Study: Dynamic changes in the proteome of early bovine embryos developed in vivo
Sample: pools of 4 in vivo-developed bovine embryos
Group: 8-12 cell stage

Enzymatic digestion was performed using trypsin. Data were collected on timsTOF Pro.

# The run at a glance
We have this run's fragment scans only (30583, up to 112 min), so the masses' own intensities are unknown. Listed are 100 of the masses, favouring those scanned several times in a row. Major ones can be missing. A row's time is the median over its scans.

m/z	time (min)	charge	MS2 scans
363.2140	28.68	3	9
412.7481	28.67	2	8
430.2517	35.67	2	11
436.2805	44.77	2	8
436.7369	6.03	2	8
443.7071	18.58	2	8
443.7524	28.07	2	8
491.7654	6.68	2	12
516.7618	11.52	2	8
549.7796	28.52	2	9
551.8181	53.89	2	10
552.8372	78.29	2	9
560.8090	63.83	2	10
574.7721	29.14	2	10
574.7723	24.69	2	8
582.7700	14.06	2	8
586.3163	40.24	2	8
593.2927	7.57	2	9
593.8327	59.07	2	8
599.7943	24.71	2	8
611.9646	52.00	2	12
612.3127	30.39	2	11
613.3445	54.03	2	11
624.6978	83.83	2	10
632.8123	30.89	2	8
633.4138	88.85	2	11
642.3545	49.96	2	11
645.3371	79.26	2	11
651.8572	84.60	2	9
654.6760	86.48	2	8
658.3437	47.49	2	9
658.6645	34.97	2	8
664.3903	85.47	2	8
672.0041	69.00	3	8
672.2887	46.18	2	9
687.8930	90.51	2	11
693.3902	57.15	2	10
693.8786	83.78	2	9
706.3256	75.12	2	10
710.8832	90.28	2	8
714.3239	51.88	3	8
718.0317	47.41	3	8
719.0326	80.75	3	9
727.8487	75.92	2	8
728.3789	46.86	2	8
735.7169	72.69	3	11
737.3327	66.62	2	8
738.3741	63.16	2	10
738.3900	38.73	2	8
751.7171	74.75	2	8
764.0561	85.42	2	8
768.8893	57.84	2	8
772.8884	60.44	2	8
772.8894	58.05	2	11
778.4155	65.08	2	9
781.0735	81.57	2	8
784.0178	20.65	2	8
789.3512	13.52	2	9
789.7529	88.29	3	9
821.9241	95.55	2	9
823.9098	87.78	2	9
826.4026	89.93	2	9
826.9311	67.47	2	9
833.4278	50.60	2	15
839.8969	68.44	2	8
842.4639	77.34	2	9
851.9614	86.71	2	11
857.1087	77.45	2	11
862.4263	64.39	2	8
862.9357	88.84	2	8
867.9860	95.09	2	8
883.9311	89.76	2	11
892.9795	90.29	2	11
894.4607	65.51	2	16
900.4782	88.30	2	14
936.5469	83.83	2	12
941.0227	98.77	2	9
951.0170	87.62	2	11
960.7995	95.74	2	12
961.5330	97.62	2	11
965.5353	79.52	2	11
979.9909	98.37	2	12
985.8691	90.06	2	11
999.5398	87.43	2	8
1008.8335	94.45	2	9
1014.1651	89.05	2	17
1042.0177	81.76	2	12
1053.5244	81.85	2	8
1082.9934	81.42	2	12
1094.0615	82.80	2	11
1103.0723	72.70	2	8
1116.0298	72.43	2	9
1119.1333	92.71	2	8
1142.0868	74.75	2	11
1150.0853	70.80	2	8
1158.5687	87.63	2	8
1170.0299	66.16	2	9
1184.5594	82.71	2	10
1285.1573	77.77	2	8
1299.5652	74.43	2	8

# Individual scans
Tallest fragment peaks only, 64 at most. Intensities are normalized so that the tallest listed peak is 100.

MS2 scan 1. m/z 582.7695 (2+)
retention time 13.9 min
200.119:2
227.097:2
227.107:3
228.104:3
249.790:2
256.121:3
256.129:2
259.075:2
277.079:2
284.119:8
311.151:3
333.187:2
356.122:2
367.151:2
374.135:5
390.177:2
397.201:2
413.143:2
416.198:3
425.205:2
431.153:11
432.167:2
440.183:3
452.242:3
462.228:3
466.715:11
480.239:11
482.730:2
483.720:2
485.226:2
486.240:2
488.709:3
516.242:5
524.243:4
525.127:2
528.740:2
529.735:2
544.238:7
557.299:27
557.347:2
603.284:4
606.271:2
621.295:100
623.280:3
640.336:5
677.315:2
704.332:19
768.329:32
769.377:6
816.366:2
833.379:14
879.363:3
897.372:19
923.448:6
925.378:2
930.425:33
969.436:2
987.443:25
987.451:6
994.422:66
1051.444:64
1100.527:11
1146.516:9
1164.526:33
Interpretation: IGPEM[Oxidation]PTM[Oxidation]TR [very strong]
Protein: Oviduct-specific glycoprotein (OVGP1, Q28042)
Annotation: int(GPE) (284.119); y5++ (311.151); int(PEM[Oxidation]-H2O) (356.122); int(PEM[Oxidation]) (374.135); b4 (397.201); int(GPEM[Oxidation]) (431.153); y7-H2O++ (440.183); b5-CH4SO (480.239); y8-H2O++ (488.709); a5 (516.242); y4 (524.243); b5 (544.238); y5-CH4SO (557.299); y5-H2O (603.284); y5 (621.295); b6-H2O (623.280); y6-CH4SO (704.332); y6 (768.329); y7-CH4SO (833.379); y7-H2O (879.363); y7 (897.372); y8-CH4SO (930.425); y9-CH4SO (987.443); y8 (994.422); y9 (1051.444); prec (1164.526)

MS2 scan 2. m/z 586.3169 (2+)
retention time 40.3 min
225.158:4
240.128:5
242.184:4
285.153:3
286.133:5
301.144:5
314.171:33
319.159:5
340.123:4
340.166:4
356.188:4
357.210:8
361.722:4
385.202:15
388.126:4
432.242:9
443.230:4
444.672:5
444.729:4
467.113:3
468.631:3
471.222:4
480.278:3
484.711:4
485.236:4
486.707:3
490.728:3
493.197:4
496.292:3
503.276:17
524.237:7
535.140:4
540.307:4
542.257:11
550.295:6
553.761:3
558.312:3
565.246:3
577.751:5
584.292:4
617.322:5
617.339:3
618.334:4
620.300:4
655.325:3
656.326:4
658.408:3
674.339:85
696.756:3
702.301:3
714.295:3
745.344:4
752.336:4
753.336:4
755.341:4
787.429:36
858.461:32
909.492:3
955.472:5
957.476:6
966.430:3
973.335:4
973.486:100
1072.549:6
Interpretation: VVDALGNAIDGK [very strong]
Protein: ATP synthase F(1) complex subunit alpha, mitochondrial (ATP5F1A, P19483)
Annotation: int(LGN) (285.153); y3-H2O (301.144); b3 (314.171); y3 (319.159); int(ALGN) (356.188); a4 (357.210); b4 (385.202); y4 (432.242); b5-H2O (480.278); y5 (503.276); y6 (617.322); y7-H2O (656.326); y7 (674.339); y8 (787.429); y9 (858.461); y10-H2O (955.472); y10 (973.486); y11 (1072.549)

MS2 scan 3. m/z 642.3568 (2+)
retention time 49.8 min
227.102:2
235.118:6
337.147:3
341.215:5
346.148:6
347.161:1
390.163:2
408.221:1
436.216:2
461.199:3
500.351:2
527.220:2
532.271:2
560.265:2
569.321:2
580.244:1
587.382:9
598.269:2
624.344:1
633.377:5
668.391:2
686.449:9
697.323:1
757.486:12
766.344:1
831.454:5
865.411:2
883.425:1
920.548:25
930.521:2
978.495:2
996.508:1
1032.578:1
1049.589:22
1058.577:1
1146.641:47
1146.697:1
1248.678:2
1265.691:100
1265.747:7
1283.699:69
Interpretation: HPEYAVSVLLR [very strong]
Protein: Albumin (ALB, P02769)
Annotation: b2 (235.118); b3-H2O (346.148); int(PEY) (390.163); int(PEYA) (461.199); y4 (500.351); b4 (527.220); int(PEYAV) (560.265); b5-H2O (580.244); y5 (587.382); y6 (686.449); b6 (697.323); y7 (757.486); b7-H2O (766.344); b8-H2O (865.411); b8 (883.425); y8 (920.548); b9-H2O (978.495); b9 (996.508); y9 (1049.589); y10 (1146.641); prec (1283.699)
Probable second peptide in the scan: EPQVYVLDPPK/2 at m/z 642.84, with b2 (227.102); y3 (341.215); y5 (569.321); y6 (668.391); y7 (831.454); y8 (930.521); y9 (1058.577)

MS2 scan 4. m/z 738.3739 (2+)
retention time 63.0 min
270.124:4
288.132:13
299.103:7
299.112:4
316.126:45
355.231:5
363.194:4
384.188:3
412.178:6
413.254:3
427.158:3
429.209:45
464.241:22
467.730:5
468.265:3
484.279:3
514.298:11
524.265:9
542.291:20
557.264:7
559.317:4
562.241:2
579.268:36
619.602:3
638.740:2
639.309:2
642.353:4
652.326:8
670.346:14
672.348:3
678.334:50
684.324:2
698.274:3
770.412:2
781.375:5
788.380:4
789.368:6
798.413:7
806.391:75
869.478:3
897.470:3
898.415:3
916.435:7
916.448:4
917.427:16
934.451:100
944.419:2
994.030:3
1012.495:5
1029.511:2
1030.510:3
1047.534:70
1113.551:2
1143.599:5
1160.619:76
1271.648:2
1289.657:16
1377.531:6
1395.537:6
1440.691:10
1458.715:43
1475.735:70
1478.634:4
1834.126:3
Interpretation: WELLQQVDTSTR [very strong]
Protein: Keratin, type II cytoskeletal 1 (KRT1, P04264, Homo sapiens) (or a close relative), a common contaminant
Annotation: a2 (288.132); b2 (316.126); int(LLQ) (355.231); y3 (363.194); b3 (429.209); y4 (464.241); y8++ (467.730); a4 (514.298); y9++ (524.265); b4 (542.291); y5-NH3 (562.241); y5 (579.268); a5 (642.353); b5 (670.346); y6 (678.334); a6 (770.412); b6-NH3 (781.375); y7-H2O (788.380); y7-NH3 (789.368); b6 (798.413); y7 (806.391); a7 (869.478); b7 (897.470); y8-H2O (916.448); y8-NH3 (917.427); y8 (934.451); b8 (1012.495); y9-H2O (1029.511); y9-NH3 (1030.510); y9 (1047.534); b9 (1113.551); y10-NH3 (1143.599); y10 (1160.619); y11-H2O (1271.648); y11 (1289.657); prec (1475.735)

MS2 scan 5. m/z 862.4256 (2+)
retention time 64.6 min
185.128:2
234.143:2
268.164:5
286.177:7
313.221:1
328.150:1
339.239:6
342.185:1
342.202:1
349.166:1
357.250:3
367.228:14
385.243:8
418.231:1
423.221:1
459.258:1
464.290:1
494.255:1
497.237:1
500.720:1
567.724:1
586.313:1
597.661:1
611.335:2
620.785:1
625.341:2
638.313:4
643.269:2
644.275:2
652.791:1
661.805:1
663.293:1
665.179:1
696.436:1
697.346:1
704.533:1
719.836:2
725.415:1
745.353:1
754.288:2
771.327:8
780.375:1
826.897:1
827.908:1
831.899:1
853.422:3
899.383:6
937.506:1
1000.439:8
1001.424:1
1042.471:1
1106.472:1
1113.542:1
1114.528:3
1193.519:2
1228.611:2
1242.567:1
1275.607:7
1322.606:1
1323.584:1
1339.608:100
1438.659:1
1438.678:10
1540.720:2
Interpretation: ALTVPELTQQM[Oxidation]FDSK [very strong]
Protein: Tubulin beta-2B chain (TUBB2B, Q6B856)
Annotation: b2 (185.128); y2 (234.143); b3-H2O (268.164); b3 (286.177); y3 (349.166); b4-H2O (367.228); b4 (385.243); b5-H2O (464.290); y8++ (500.720); b6 (611.335); y5 (643.269); y11-NH3++ (661.805); int(PELTQQ) (697.346); y12++ (719.836); y6-NH3 (754.288); y6 (771.327); y14++ (826.897); prec-H2O++ (853.422); y7 (899.383); y8 (1000.439); b11 (1228.611); y10 (1242.567); y11-CH4SO (1275.607); y11-NH3 (1322.606); y11 (1339.608); y12 (1438.678)

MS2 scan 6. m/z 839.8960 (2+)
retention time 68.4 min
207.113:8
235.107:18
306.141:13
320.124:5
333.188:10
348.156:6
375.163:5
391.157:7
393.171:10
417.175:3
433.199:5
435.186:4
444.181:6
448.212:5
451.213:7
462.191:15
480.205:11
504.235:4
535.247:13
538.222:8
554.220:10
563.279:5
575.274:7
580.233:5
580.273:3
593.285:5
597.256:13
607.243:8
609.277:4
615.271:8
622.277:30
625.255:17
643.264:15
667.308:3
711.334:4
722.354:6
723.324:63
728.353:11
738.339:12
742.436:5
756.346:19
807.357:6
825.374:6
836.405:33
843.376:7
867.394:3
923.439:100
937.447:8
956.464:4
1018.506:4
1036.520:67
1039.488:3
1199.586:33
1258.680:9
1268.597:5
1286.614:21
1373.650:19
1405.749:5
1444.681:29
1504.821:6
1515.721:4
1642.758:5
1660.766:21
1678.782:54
Interpretation: YAASSYLSLTSSDWK [very strong]
Protein: IGL@ protein (IGL@, Q3T101)
Annotation: a2 (207.113); b2 (235.107); b3 (306.141); y2 (333.188); b4-H2O (375.163); b4 (393.171); y3 (448.212); int(SSYL) (451.213); b5-H2O (462.191); b5 (480.205); y4 (535.247); a6 (615.271); y5 (622.277); b6-H2O (625.255); b6 (643.264); y6 (723.324); a7 (728.353); b7-H2O (738.339); b7 (756.346); b8-H2O (825.374); y7 (836.405); b8 (843.376); y8 (923.439); b9 (956.464); y9-H2O (1018.506); y9 (1036.520); b10-H2O (1039.488); y10 (1199.586); y11-H2O (1268.597); y11 (1286.614); y12 (1373.650); y13 (1444.681); y14 (1515.721); prec (1678.782)

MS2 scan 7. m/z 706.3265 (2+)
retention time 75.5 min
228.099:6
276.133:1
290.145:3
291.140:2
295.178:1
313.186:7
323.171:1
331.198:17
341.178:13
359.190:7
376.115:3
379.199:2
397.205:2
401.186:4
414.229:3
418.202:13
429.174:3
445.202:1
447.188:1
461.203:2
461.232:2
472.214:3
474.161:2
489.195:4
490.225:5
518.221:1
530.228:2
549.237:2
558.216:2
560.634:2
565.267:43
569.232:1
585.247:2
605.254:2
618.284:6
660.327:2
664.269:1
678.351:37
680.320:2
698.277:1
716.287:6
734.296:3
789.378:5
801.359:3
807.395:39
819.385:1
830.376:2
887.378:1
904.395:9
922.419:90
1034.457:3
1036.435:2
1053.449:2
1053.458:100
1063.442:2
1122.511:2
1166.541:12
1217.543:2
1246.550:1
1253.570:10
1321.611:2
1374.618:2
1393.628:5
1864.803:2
Interpretation: ASSIMDELFQDR [very strong]
Protein: Clusterin (CLU, P17697)
Annotation: b3-H2O (228.099); int(FQ) (276.133); y2 (290.145); b4-H2O (341.178); b4 (359.190); int(MDE) (376.115); y3 (418.202); int(SIMD) (447.188); b5-H2O (472.214); int(IMDE) (489.195); b5 (490.225); y8-H2O++ (518.221); y4 (565.267); b6 (605.254); y10-H2O++ (618.284); y5 (678.351); b7-H2O (716.287); b7 (734.296); y6-H2O (789.378); y6 (807.395); y7 (922.419); y8-NH3 (1036.435); y8 (1053.458); b10 (1122.511); y9 (1166.541); y10 (1253.570)

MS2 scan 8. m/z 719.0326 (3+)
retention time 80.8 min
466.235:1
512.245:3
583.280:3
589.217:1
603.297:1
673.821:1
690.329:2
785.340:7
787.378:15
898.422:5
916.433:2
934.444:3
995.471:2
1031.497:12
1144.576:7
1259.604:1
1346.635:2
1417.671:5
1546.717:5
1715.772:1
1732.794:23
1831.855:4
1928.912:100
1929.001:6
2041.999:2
Interpretation: LIPVWEASDLPFPSHYQR [very strong]
Protein: Zona pellucida sperm-binding protein 4 (ZP4, Q9BH11)
Annotation: y3 (466.235); int(PVWE) (512.245); int(PVWEA) (583.280); y4 (603.297); y11++ (673.821); y5 (690.329); y6 (787.378); y15++ (916.433); y7 (934.444); y8 (1031.497); y9 (1144.576); y10 (1259.604); y11 (1346.635); y12 (1417.671); y13 (1546.717); y14-NH3 (1715.772); y14 (1732.794); y15 (1831.855); y16 (1928.912); y17 (2041.999)

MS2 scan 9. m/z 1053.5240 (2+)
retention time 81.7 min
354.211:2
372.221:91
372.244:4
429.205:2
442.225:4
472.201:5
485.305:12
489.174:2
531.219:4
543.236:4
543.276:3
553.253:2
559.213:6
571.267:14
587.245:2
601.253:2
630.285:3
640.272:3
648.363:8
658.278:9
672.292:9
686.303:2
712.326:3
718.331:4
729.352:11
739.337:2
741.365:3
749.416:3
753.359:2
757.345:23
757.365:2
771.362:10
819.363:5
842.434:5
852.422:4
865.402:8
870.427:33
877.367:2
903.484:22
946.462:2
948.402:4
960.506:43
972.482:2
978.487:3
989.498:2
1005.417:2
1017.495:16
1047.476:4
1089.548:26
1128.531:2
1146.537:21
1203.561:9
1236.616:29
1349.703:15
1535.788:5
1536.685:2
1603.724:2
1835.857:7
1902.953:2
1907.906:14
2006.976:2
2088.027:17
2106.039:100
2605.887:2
Interpretation: VVAGDEWLFEGPGTYIPQK [very strong]
Protein: Major vault protein (MVP, Q3SYU9)
Annotation: y3-H2O (354.211); y3 (372.221); b5 (442.225); y4 (485.305); a6 (543.276); b6-H2O (553.253); b6 (571.267); y5 (648.363); a7 (729.352); b7-H2O (739.337); y6 (749.416); b7 (757.345); a8 (842.434); b8-H2O (852.422); b8 (870.427); y8 (903.484); y9 (960.506); a9 (989.498); b9 (1017.495); y10 (1089.548); b10-H2O (1128.531); b10 (1146.537); b11 (1203.561); y11 (1236.616); y12 (1349.703); y13 (1535.788); b15-H2O (1603.724); y17 (1907.906); y18 (2006.976); prec (2106.039)

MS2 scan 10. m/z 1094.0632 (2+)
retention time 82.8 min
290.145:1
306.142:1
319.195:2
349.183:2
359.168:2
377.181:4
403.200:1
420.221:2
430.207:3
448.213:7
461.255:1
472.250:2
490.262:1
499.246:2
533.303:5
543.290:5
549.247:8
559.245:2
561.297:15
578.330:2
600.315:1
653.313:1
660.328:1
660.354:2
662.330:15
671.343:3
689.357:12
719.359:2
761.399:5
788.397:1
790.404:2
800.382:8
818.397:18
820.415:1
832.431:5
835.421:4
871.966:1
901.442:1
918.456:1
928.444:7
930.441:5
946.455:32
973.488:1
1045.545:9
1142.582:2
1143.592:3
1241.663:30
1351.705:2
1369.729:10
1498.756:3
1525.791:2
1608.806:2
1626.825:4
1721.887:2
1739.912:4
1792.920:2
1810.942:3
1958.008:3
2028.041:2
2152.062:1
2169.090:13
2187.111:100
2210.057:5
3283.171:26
Interpretation: ASAFALQEQPVVNAVIDDATK [very strong]
Protein: Dihydrolipoyllysine-residue succinyltransferase component of 2-oxoglutarate dehydrogenase complex, mitochondrial (DLST, P11179)
Annotation: int(AFA) (290.145); int(SAF) (306.142); y3 (319.195); a4 (349.183); b4-H2O (359.168); b4 (377.181); a5 (420.221); b5-H2O (430.207); b5 (448.213); int(LQEQ) (499.246); a6 (533.303); b6-H2O (543.290); y5 (549.247); b6 (561.297); y6 (662.330); b7-H2O (671.343); b7 (689.357); y7 (761.399); a8 (790.404); b8-H2O (800.382); b8 (818.397); y8 (832.431); a9 (918.456); b9-H2O (928.444); b9 (946.455); y10 (1045.545); b11 (1142.582); b11 M+1 (1143.592); y13-H2O (1351.705); y13 (1369.729); y14 (1498.756); b15 (1525.791); y15-H2O (1608.806); y15 (1626.825); y16-H2O (1721.887); y16 (1739.912); y17-H2O (1792.920); y17 (1810.942); y18 (1958.008); prec (2187.111)

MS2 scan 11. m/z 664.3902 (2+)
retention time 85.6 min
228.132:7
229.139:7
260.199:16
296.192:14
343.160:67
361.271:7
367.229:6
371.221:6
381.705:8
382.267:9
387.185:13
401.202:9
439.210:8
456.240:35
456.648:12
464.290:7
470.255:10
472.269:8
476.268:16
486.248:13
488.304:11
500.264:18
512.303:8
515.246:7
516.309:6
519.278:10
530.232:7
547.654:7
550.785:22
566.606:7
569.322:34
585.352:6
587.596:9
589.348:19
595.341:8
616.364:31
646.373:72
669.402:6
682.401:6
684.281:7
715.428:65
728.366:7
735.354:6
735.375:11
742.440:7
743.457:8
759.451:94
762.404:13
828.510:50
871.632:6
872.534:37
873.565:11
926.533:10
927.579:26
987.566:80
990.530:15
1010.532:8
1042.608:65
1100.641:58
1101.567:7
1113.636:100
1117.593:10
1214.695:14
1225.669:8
Interpretation: INIDILGISELK [very strong]
Protein: Craniofacial development protein 2 (CFDP2, O02751)
Annotation: b2 (228.132); y3-H2O (371.221); int(GISE) (387.185); b4-NH3 (439.210); b4 (456.240); y4 (476.268); b5 (569.322); y5 (589.348); y6 (646.373); b6 (682.401); y7 (759.451); y8 (872.534); y9 (987.566); y10 (1100.641); y11 (1214.695)

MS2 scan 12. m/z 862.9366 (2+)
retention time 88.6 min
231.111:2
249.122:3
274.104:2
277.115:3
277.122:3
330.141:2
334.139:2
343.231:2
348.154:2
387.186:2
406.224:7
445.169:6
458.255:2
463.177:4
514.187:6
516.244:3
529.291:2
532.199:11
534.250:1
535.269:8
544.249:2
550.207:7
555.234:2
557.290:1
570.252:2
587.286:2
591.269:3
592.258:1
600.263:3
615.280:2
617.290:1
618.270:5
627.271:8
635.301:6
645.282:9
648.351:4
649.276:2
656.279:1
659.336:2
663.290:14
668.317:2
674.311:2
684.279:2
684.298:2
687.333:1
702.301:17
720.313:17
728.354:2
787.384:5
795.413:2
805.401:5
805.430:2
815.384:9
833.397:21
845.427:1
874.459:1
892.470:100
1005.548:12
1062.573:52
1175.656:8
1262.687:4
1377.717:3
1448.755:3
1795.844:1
Interpretation: EFADSLGIPFLETSAK [very strong]
Protein: small monomeric GTPase (RAB1A, A1L528)
Annotation: a2 (249.122); b2 (277.115); b3-H2O (330.141); int(FAD) (334.139); b3 (348.154); int(ADSL) (387.186); y4 (406.224); b4-H2O (445.169); b4 (463.177); b5-H2O (532.199); y5 (535.269); b5 (550.207); a6 (635.301); b6-H2O (645.282); y6 (648.351); b6 (663.290); b7-H2O (702.301); b7 (720.313); y7 (795.413); a8 (805.401); b8-H2O (815.384); b8 (833.397); y8-H2O (874.459); y8 (892.470); y9 (1005.548); y10 (1062.573); y11 (1175.656); y12 (1262.687); y13 (1377.717); y14 (1448.755)

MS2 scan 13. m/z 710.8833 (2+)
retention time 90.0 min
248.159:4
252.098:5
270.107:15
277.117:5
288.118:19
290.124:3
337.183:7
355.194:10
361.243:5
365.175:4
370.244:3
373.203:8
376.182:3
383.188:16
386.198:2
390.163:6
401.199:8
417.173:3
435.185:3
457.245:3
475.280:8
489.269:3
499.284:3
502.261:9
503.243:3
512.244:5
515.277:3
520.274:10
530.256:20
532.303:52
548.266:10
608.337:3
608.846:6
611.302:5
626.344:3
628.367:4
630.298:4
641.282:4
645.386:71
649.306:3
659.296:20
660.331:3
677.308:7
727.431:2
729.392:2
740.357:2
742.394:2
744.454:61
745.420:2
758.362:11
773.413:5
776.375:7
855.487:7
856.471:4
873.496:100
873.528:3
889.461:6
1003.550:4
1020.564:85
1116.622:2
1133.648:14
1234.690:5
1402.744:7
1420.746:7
Interpretation: EGTLFEVLGNLTK [very strong]
Protein: KH domain containing 3 like, subcortical maternal complex member (KHDC3L, E1BPE9)
Annotation: y2 (248.159); b3-H2O (270.107); int(FE) (277.117); b3 (288.118); y3 (361.243); a4 (373.203); int(FEV) (376.182); b4-H2O (383.188); int(GNLT) (386.198); b4 (401.199); y4 (475.280); int(LFEV) (489.269); y5-NH3 (515.277); a5 (520.274); b5-H2O (530.256); y5 (532.303); b5 (548.266); y11-H2O++ (608.846); y6-NH3 (628.367); y6 (645.386); b6-H2O (659.296); b6 (677.308); y7-NH3 (727.431); y7 (744.454); b7-H2O (758.362); b7 (776.375); y8-H2O (855.487); y8-NH3 (856.471); y8 (873.496); b8 (889.461); y9 (1020.564); y10-NH3 (1116.622); y10 (1133.648); y11 (1234.690); prec (1420.746)

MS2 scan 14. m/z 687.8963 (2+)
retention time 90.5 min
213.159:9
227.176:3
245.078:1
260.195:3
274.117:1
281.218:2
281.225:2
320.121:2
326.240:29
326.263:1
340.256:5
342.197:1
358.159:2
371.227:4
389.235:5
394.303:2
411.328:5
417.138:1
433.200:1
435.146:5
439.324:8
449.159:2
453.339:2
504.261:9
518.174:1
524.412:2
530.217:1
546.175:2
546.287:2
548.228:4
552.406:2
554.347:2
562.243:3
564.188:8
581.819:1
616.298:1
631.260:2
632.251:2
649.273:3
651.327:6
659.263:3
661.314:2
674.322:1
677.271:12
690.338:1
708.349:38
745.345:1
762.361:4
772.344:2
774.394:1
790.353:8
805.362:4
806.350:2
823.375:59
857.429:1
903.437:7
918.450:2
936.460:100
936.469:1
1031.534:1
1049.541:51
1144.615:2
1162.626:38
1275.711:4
Interpretation: VLLILDGFDELK [very strong]
Protein: NACHT domain-containing protein (LOC100301263, G3N2C1)
Annotation: b2 (213.159); y2 (260.195); int(DGF) (320.121); b3 (326.240); int(LLI) (340.256); int(ILD) (342.197); int(DEL) (358.159); y3-H2O (371.227); y3 (389.235); a4 (411.328); int(LDGF) (433.200); int(DGFD) (435.146); b4 (439.324); int(GFDE) (449.159); int(LLIL) (453.339); y4 (504.261); a5 (524.412); b5 (552.406); y10++ (581.819); y5 (651.327); y6-H2O (690.338); y6 (708.349); y7-H2O (805.362); y7-NH3 (806.350); y7 (823.375); y8-H2O (918.450); y8 (936.469); y9-H2O (1031.534); y9 (1049.541); y10-H2O (1144.615); y10 (1162.626); y11 (1275.711)

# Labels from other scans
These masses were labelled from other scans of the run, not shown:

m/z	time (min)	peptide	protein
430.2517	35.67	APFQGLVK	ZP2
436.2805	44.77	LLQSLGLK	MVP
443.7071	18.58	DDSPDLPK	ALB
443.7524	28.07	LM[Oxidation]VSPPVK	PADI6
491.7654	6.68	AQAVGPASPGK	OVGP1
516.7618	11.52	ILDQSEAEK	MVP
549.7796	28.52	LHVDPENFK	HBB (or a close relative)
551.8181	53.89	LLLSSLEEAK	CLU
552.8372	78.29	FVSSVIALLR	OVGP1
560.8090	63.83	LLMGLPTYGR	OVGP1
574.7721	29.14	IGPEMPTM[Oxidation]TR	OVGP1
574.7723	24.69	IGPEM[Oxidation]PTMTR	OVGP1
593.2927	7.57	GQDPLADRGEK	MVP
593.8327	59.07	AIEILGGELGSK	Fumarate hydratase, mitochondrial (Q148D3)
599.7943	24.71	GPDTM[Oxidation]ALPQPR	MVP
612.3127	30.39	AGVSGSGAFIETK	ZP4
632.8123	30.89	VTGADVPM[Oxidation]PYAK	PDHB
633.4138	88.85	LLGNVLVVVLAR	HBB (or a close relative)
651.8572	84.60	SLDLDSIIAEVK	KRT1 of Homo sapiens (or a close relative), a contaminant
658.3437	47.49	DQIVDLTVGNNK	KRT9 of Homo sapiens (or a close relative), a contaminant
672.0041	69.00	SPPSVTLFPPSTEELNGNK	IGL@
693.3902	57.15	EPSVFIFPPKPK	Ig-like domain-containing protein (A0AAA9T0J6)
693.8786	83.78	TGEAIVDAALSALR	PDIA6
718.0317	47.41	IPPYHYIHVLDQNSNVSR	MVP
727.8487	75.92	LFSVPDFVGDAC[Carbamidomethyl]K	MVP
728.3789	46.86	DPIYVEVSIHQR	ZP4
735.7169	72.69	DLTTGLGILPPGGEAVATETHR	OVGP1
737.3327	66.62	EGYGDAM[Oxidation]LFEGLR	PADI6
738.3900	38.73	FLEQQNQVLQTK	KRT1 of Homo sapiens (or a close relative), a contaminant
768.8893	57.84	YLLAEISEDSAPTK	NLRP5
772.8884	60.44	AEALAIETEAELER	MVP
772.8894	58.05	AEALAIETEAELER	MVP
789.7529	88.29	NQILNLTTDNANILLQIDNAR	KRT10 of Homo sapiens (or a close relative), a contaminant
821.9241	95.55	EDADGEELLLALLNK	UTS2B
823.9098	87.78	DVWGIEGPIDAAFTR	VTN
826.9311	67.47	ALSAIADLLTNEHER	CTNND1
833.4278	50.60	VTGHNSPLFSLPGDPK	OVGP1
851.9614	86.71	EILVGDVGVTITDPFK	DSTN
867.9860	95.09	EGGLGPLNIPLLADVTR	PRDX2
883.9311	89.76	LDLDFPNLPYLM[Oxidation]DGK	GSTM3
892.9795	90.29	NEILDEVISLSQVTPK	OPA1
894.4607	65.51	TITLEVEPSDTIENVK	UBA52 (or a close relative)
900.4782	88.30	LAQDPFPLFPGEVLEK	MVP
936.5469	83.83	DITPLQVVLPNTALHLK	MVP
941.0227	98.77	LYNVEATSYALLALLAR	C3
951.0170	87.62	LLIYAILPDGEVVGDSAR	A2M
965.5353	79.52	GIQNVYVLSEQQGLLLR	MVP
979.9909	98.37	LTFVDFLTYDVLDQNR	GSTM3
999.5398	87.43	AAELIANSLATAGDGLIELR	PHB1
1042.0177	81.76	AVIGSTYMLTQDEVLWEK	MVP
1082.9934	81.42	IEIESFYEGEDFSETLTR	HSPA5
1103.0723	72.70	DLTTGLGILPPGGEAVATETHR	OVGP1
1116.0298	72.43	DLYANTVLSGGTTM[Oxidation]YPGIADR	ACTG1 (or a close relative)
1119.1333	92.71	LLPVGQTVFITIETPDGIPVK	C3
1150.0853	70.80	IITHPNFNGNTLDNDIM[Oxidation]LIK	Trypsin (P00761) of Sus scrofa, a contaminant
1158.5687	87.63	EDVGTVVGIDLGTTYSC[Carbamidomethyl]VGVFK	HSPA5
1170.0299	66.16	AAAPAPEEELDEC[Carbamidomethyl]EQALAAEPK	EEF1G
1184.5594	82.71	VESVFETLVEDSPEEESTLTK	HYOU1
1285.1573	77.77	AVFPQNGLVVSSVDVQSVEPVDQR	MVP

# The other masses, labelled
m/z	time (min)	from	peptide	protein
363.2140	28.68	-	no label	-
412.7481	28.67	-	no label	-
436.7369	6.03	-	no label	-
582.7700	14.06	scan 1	IGPEM[Oxidation]PTM[Oxidation]TR	OVGP1
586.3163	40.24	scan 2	VVDALGNAIDGK	ATP5F1A
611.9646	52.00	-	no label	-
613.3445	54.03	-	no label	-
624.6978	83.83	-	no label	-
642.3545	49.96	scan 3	HPEYAVSVLLR	ALB
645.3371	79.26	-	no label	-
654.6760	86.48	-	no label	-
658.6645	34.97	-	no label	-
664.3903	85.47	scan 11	INIDILGISELK	CFDP2
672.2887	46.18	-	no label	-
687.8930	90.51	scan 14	VLLILDGFDELK	NACHT domain-containing protein (G3N2C1)
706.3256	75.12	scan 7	ASSIMDELFQDR	CLU
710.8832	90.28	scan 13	EGTLFEVLGNLTK	KHDC3L
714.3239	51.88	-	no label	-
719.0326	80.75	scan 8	LIPVWEASDLPFPSHYQR	ZP4
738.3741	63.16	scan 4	WELLQQVDTSTR	KRT1 of Homo sapiens (or a close relative), a contaminant
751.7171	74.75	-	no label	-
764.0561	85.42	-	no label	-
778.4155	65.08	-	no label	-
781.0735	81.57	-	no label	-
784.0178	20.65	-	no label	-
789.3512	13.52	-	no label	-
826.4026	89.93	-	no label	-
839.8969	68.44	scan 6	YAASSYLSLTSSDWK	IGL@
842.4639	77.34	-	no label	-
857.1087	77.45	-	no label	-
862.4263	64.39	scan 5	ALTVPELTQQM[Oxidation]FDSK	TUBB2B
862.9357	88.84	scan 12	EFADSLGIPFLETSAK	RAB1A
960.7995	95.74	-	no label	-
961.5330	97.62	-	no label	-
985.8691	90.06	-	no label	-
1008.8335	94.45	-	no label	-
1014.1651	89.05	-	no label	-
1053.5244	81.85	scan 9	VVAGDEWLFEGPGTYIPQK	MVP
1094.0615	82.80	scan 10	ASAFALQEQPVVNAVIDDATK	DLST
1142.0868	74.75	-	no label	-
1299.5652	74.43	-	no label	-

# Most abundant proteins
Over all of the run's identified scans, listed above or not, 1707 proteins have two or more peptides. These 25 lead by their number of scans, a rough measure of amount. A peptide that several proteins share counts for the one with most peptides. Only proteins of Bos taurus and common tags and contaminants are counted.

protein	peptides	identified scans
Albumin (ALB, P02769)	56	928
Major vault protein (MVP, Q3SYU9)	64	542
Oviduct-specific glycoprotein (OVGP1, Q28042)	37	501
Complement C3 (C3, Q2UVX4)	65	173
Clusterin (CLU, P17697)	23	171
Zona pellucida sperm-binding protein 4 (ZP4, Q9BH11)	20	170
Keratin, type II cytoskeletal 1 (KRT1, P04264, Homo sapiens), a common contaminant	42	168
Zona pellucida sperm-binding protein 2 (ZP2, Q9BH10)	19	154
Dynamin-like GTPase OPA1, mitochondrial (OPA1, A0A3Q1LJL3)	45	147
Keratin, type I cytoskeletal 10 (KRT10, P13645, Homo sapiens), a common contaminant	24	141
Endoplasmic reticulum chaperone BiP (HSPA5, Q0VCX2)	37	138
Hemoglobin subunit beta (HBB, P02070)	15	136
NACHT, LRR and PYD domains-containing protein 5 (NLRP5, Q647I9)	41	130
Cytoplasmic dynein 1 heavy chain 1 (DYNC1H1, E1BDX8)	75	120
60 kDa heat shock protein, mitochondrial (HSPD1, P31081)	26	116
Trypsin (P00761, Sus scrofa), a common contaminant	15	115
Glutathione S-transferase (GSTM3, Q2KIV8)	16	112
Hypoxia up-regulated protein 1 (HYOU1, A0A3Q1MJM1)	28	109
Keratin, type I cytoskeletal 9 (KRT9, P35527, Homo sapiens), a common contaminant	25	103
NLR family pyrin domain containing 8 (NLRP8, E1BL33)	36	102
Heat shock protein HSP 90-alpha (HSP90AA1, Q76LV2)	31	102
Alpha-2-macroglobulin (A2M, Q7SIH1)	34	97
Myosin-10 (MYH10, Q27991)	55	95
Actin, cytoplasmic 2 (ACTG1, P63258)	19	94
Protein-arginine deiminase (PADI6, A0AAA9TGP5)	19	92

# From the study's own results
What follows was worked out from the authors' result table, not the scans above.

## Proteome of in vivo-developed bovine embryos at the 4–6 cell, 8–12 cell and blastocyst stages

Holstein cows and heifers were synchronised, superovulated and inseminated, and their embryos were flushed from the oviduct or uterus at defined stages. Pools of four embryos at each stage were analysed whole. In cattle, the embryo's own genome switches on in earnest around the 8-cell stage. Before then, development runs on maternal RNAs and proteins stored in the oocyte. By the blastocyst stage the embryo has formed a fluid-filled cavity and split into trophectoderm and inner cell mass.

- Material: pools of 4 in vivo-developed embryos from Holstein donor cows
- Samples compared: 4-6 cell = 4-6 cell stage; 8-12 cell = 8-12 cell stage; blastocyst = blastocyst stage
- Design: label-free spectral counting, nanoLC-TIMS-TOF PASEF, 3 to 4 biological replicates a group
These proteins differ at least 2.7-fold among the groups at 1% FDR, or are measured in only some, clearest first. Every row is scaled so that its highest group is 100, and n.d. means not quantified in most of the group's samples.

symbol	description	4-6 cell	8-12 cell	blastocyst
KRT18	Keratin 18	12	4	100
SND1	Staphylococcal nuclease domain-containing protein 1	4	n.d.	100
KRT8	Keratin, type II cytoskeletal 8	10	2	100
TKT	Transketolase	9	3	100
LRPPRC	Leucine rich pentatricopeptide repeat containing	5	n.d.	100
GPC1	Glypican-1	38	100	6
TMEM43	Transmembrane protein 43	100	96	8
ACSL5	Acyl-CoA synthetase long-chain family member 5	100	78	7
CKB	Creatine kinase B-type	14	2	100
PTBP1	Polypyrimidine tract-binding protein 1	22	6	100
RRBP1	Ribosome binding protein 1	9	6	100
FLNB	Filamin B	12	6	100
DDX17	RNA helicase	n.d.	8	100
NOP56	Nucleolar protein 56	8	n.d.	100
MYO5B	Myosin VB	100	69	9
HDLBP	High density lipoprotein binding protein	11	9	100
AGRN	Agrin	100	63	6
PIWIL3	PIWIL3	100	61	10
MYH9	Myosin heavy chain 9	22	10	100
HMOX2	Heme oxygenase (biliverdin-producing)	100	78	10
NEU1	Sialidase-1	10	14	100
NDC1	Nucleoporin NDC1	100	80	10
CLGN	Calmegin	68	100	9
LASP1	LIM and SH3 domain protein 1	8	n.d.	100
KHSRP	KH-type splicing regulatory protein	8	17	100
LMNB1	Lamin B1	29	8	100
FN1	Fibronectin	7	10	100
RPS2	Small ribosomal subunit protein uS5	27	8	100
AHNAK	AHNAK nucleoprotein	10	n.d.	100
NHERF1	Na(+)/H(+) exchange regulatory cofactor NHE-RF1	10	17	100
HNRNPM	Heterogeneous nuclear ribonucleoprotein M	13	7	100
YBX1	Y-box-binding protein 1	17	13	100
LGALS7	Galectin	10	n.d.	100
CFDP2	Craniofacial development protein 2	11	12	100
UTS2B	Urotensin 2B	100	83	11
PABPC1	Polyadenylate-binding protein 1	35	8	100
HNRNPH1	Heterogeneous nuclear ribonucleoprotein H1	12	17	100
RBMX	RNA-binding motif protein, X chromosome	12	15	100
RAB6B	Ras-related protein Rab-6B	61	100	7
EIF3C	Eukaryotic translation initiation factor 3 subunit C	14	12	100
HNRNPL	Heterogeneous nuclear ribonucleoprotein L	31	12	100
LETM1	Mitochondrial proton/calcium exchanger protein	29	10	100
ITPR1	Inositol 1,4,5-trisphosphate receptor type 1	100	47	10
YBX2	Y-box binding protein 2	100	95	15
EIF3A	Eukaryotic translation initiation factor 3 subunit A	15	9	100
ANPEP	Aminopeptidase N	n.d.	11	100
FLNC	Filamin C	14	n.d.	100
TACC3	TACC3 protein	100	81	10
RPL17	Large ribosomal subunit protein uL22	25	11	100
RPL10A	Large ribosomal subunit protein uL1	20	13	100
PLIN3	Perilipin	14	n.d.	100
EFTUD2	116 kDa U5 small nuclear ribonucleoprotein component	15	n.d.	100
MCM7	DNA replication licensing factor MCM7	31	14	100
LRPAP1	LDL receptor related protein associated protein 1	17	18	100
ARG2	Arginase-2, mitochondrial	30	16	100
GLUD1	Glutamate dehydrogenase 1, mitochondrial	14	32	100
SSB	Lupus La protein homolog	24	16	100
IGFBP3	Insulin-like growth factor-binding protein 3	100	12	14
NCL	Nucleolin	24	17	100
RPSA	Small ribosomal subunit protein uS2	16	15	100
ILF3	Interleukin enhancer binding factor 3	18	n.d.	100
ESYT1	Extended synaptotagmin 1	100	89	20
ACCSL	Aminotran_1_2 domain-containing protein	74	100	21
PDIA4	Protein disulfide-isomerase A4	83	100	20
APMAP	Adipocyte plasma membrane-associated protein	67	100	17
MCM4	DNA helicase	13	18	100
NARS	Asparagine--tRNA ligase, cytoplasmic	18	14	100
ATP6V0A1	V-type proton ATPase 116 kDa subunit a 1	74	100	12
FMNL2	Formin-like protein 2	67	100	14
GM2A	GM2 ganglioside activator	13	n.d.	100
DHX9	ATP-dependent RNA helicase A	18	n.d.	100
HIP1	Huntingtin interacting protein 1	n.d.	18	100
DNAJC3	DnaJ homolog subfamily C member 3	60	100	18
PARP1	Poly [ADP-ribose] polymerase 1	18	35	100
STRAP	Serine-threonine kinase receptor-associated protein	27	16	100
POR	NADPH--cytochrome P450 reductase	100	81	20
NACA	Nascent polypeptide-associated complex subunit alpha	27	18	100
GSN	Gelsolin	73	100	12
NPM1	Nucleophosmin	35	20	100
RPS4	Small ribosomal subunit protein eS4	16	13	100
SACM1L	Phosphatidylinositol-3-phosphatase SAC1	76	100	18
P4HA1	Prolyl 4-hydroxylase subunit alpha-1	100	55	14
GAS6	Growth arrest specific 6	84	100	18
ERLIN2	Erlin-2	80	100	19
RAB9A	RAB9A, member RAS oncogene family	100	89	23
G3BP1	Ras GTPase-activating protein-binding protein 1	13	15	100
CYB5A	Cytochrome b5	67	100	20
ANXA6	Annexin A6	19	38	100
NCLN	Nicalin	100	61	17
EEF2	Elongation factor 2	20	25	100
HNRNPK	Heterogeneous nuclear ribonucleoprotein K	35	26	100
RPL3	Large ribosomal subunit protein uL3	34	16	100
TAGLN2	Transgelin-2	20	n.d.	100
RAB2A	RAB2A, member RAS oncogene family	100	87	28
PPIB	Peptidyl-prolyl cis-trans isomerase B	67	100	19
LOC515570	SpaA domain-containing protein	100	99	26
LMAN2	LMAN2 protein	92	100	26
ATP1A1	Sodium/potassium-transporting ATPase subunit alpha-1	35	28	100
TMX2	Thioredoxin-related transmembrane protein 2	96	100	26
RAB1A	RAB1A, member RAS oncogene family	98	100	23
HYOU1	Hypoxia up-regulated 1	100	88	28
ABCB1	Uncharacterized protein	100	67	26
SFPQ	Splicing factor proline and glutamine rich	23	n.d.	100
HNRNPD	Heterogeneous nuclear ribonucleoprotein D	26	22	100
HNRNPA2B1	Heterogeneous nuclear ribonucleoproteins A2/B1	20	24	100
DDX6	RNA helicase	100	59	23
SCPEP1	Carboxypeptidase	n.d.	20	100
RPS3A	Small ribosomal subunit protein eS1	24	n.d.	100
RAB5A	Ras-related protein Rab-5A	100	63	23
SQOR	Pyr_redox_2 domain-containing protein	83	100	27
LAMTOR5	Ragulator complex protein LAMTOR5	100	97	27
TMX1	Thioredoxin-related transmembrane protein 1	94	100	29
EPB41L2	Erythrocyte membrane protein band 4.1 like 2	81	100	30
CKAP5	Cytoskeleton associated protein 5	100	85	29
HTRA1	Serine protease HTRA1	38	29	100
SLC25A15	Solute carrier family 25 (Mitochondrial carrier	90	100	34
CYB5R3	NADH-cytochrome b5 reductase 3	97	100	24
SURF4	Surfeit locus protein 4	100	64	26
CNP	2',3'-cyclic-nucleotide 3'-phosphodiesterase	85	100	31
RARRES1	Retinoic acid receptor responder (Tazarotene induced) 1	100	80	31
CLIC1	Chloride intracellular channel protein 1	27	28	100
SLC25A13	Solute carrier family 25 member 13	100	87	34
MAP4	Microtubule-associated protein 4	26	30	100
IGF2BP3	Insulin like growth factor 2 mRNA binding protein 3	100	79	28
HSPA4L	Heat shock protein family A (Hsp70) member 4 like	80	100	35
ASTL	Metalloendopeptidase	100	85	32
SLC25A24	Mitochondrial adenyl nucleotide antiporter SLC25A24	75	100	37
TALDO1	Transaldolase	31	44	100
RMDN3	Regulator of microtubule dynamics protein 3	100	90	34
APOA1	Apolipoprotein A-I	100	94	37
RAB7A	Ras-related protein Rab-7a	81	100	36
SEC22B	SEC22 homolog B, vesicle trafficking protein	100	92	35
RPLP0	60S acidic ribosomal protein P0	44	36	100

Several proteins reach their highest levels in the blastocyst. They include the epithelial keratins KRT8 and KRT18, creatine kinase B, fibronectin, LASP1 and AHNAK, along with RNA-processing and ribosome-biogenesis proteins such as NOP56, nucleolin, PTBP1 and DDX17, which fits trophectoderm formation and active embryonic transcription. The ER chaperones HYOU1, DNAJC3 and calmegin and the germline Argonaute PIWIL3 are highest at the cleavage stages and fall sharply by the blastocyst, consistent with the use of maternally stored protein. Blastocysts came partly from different donors, including heifers flushed non-surgically, and partly from different sires than the earlier stages, so some differences may reflect parentage as well as stage.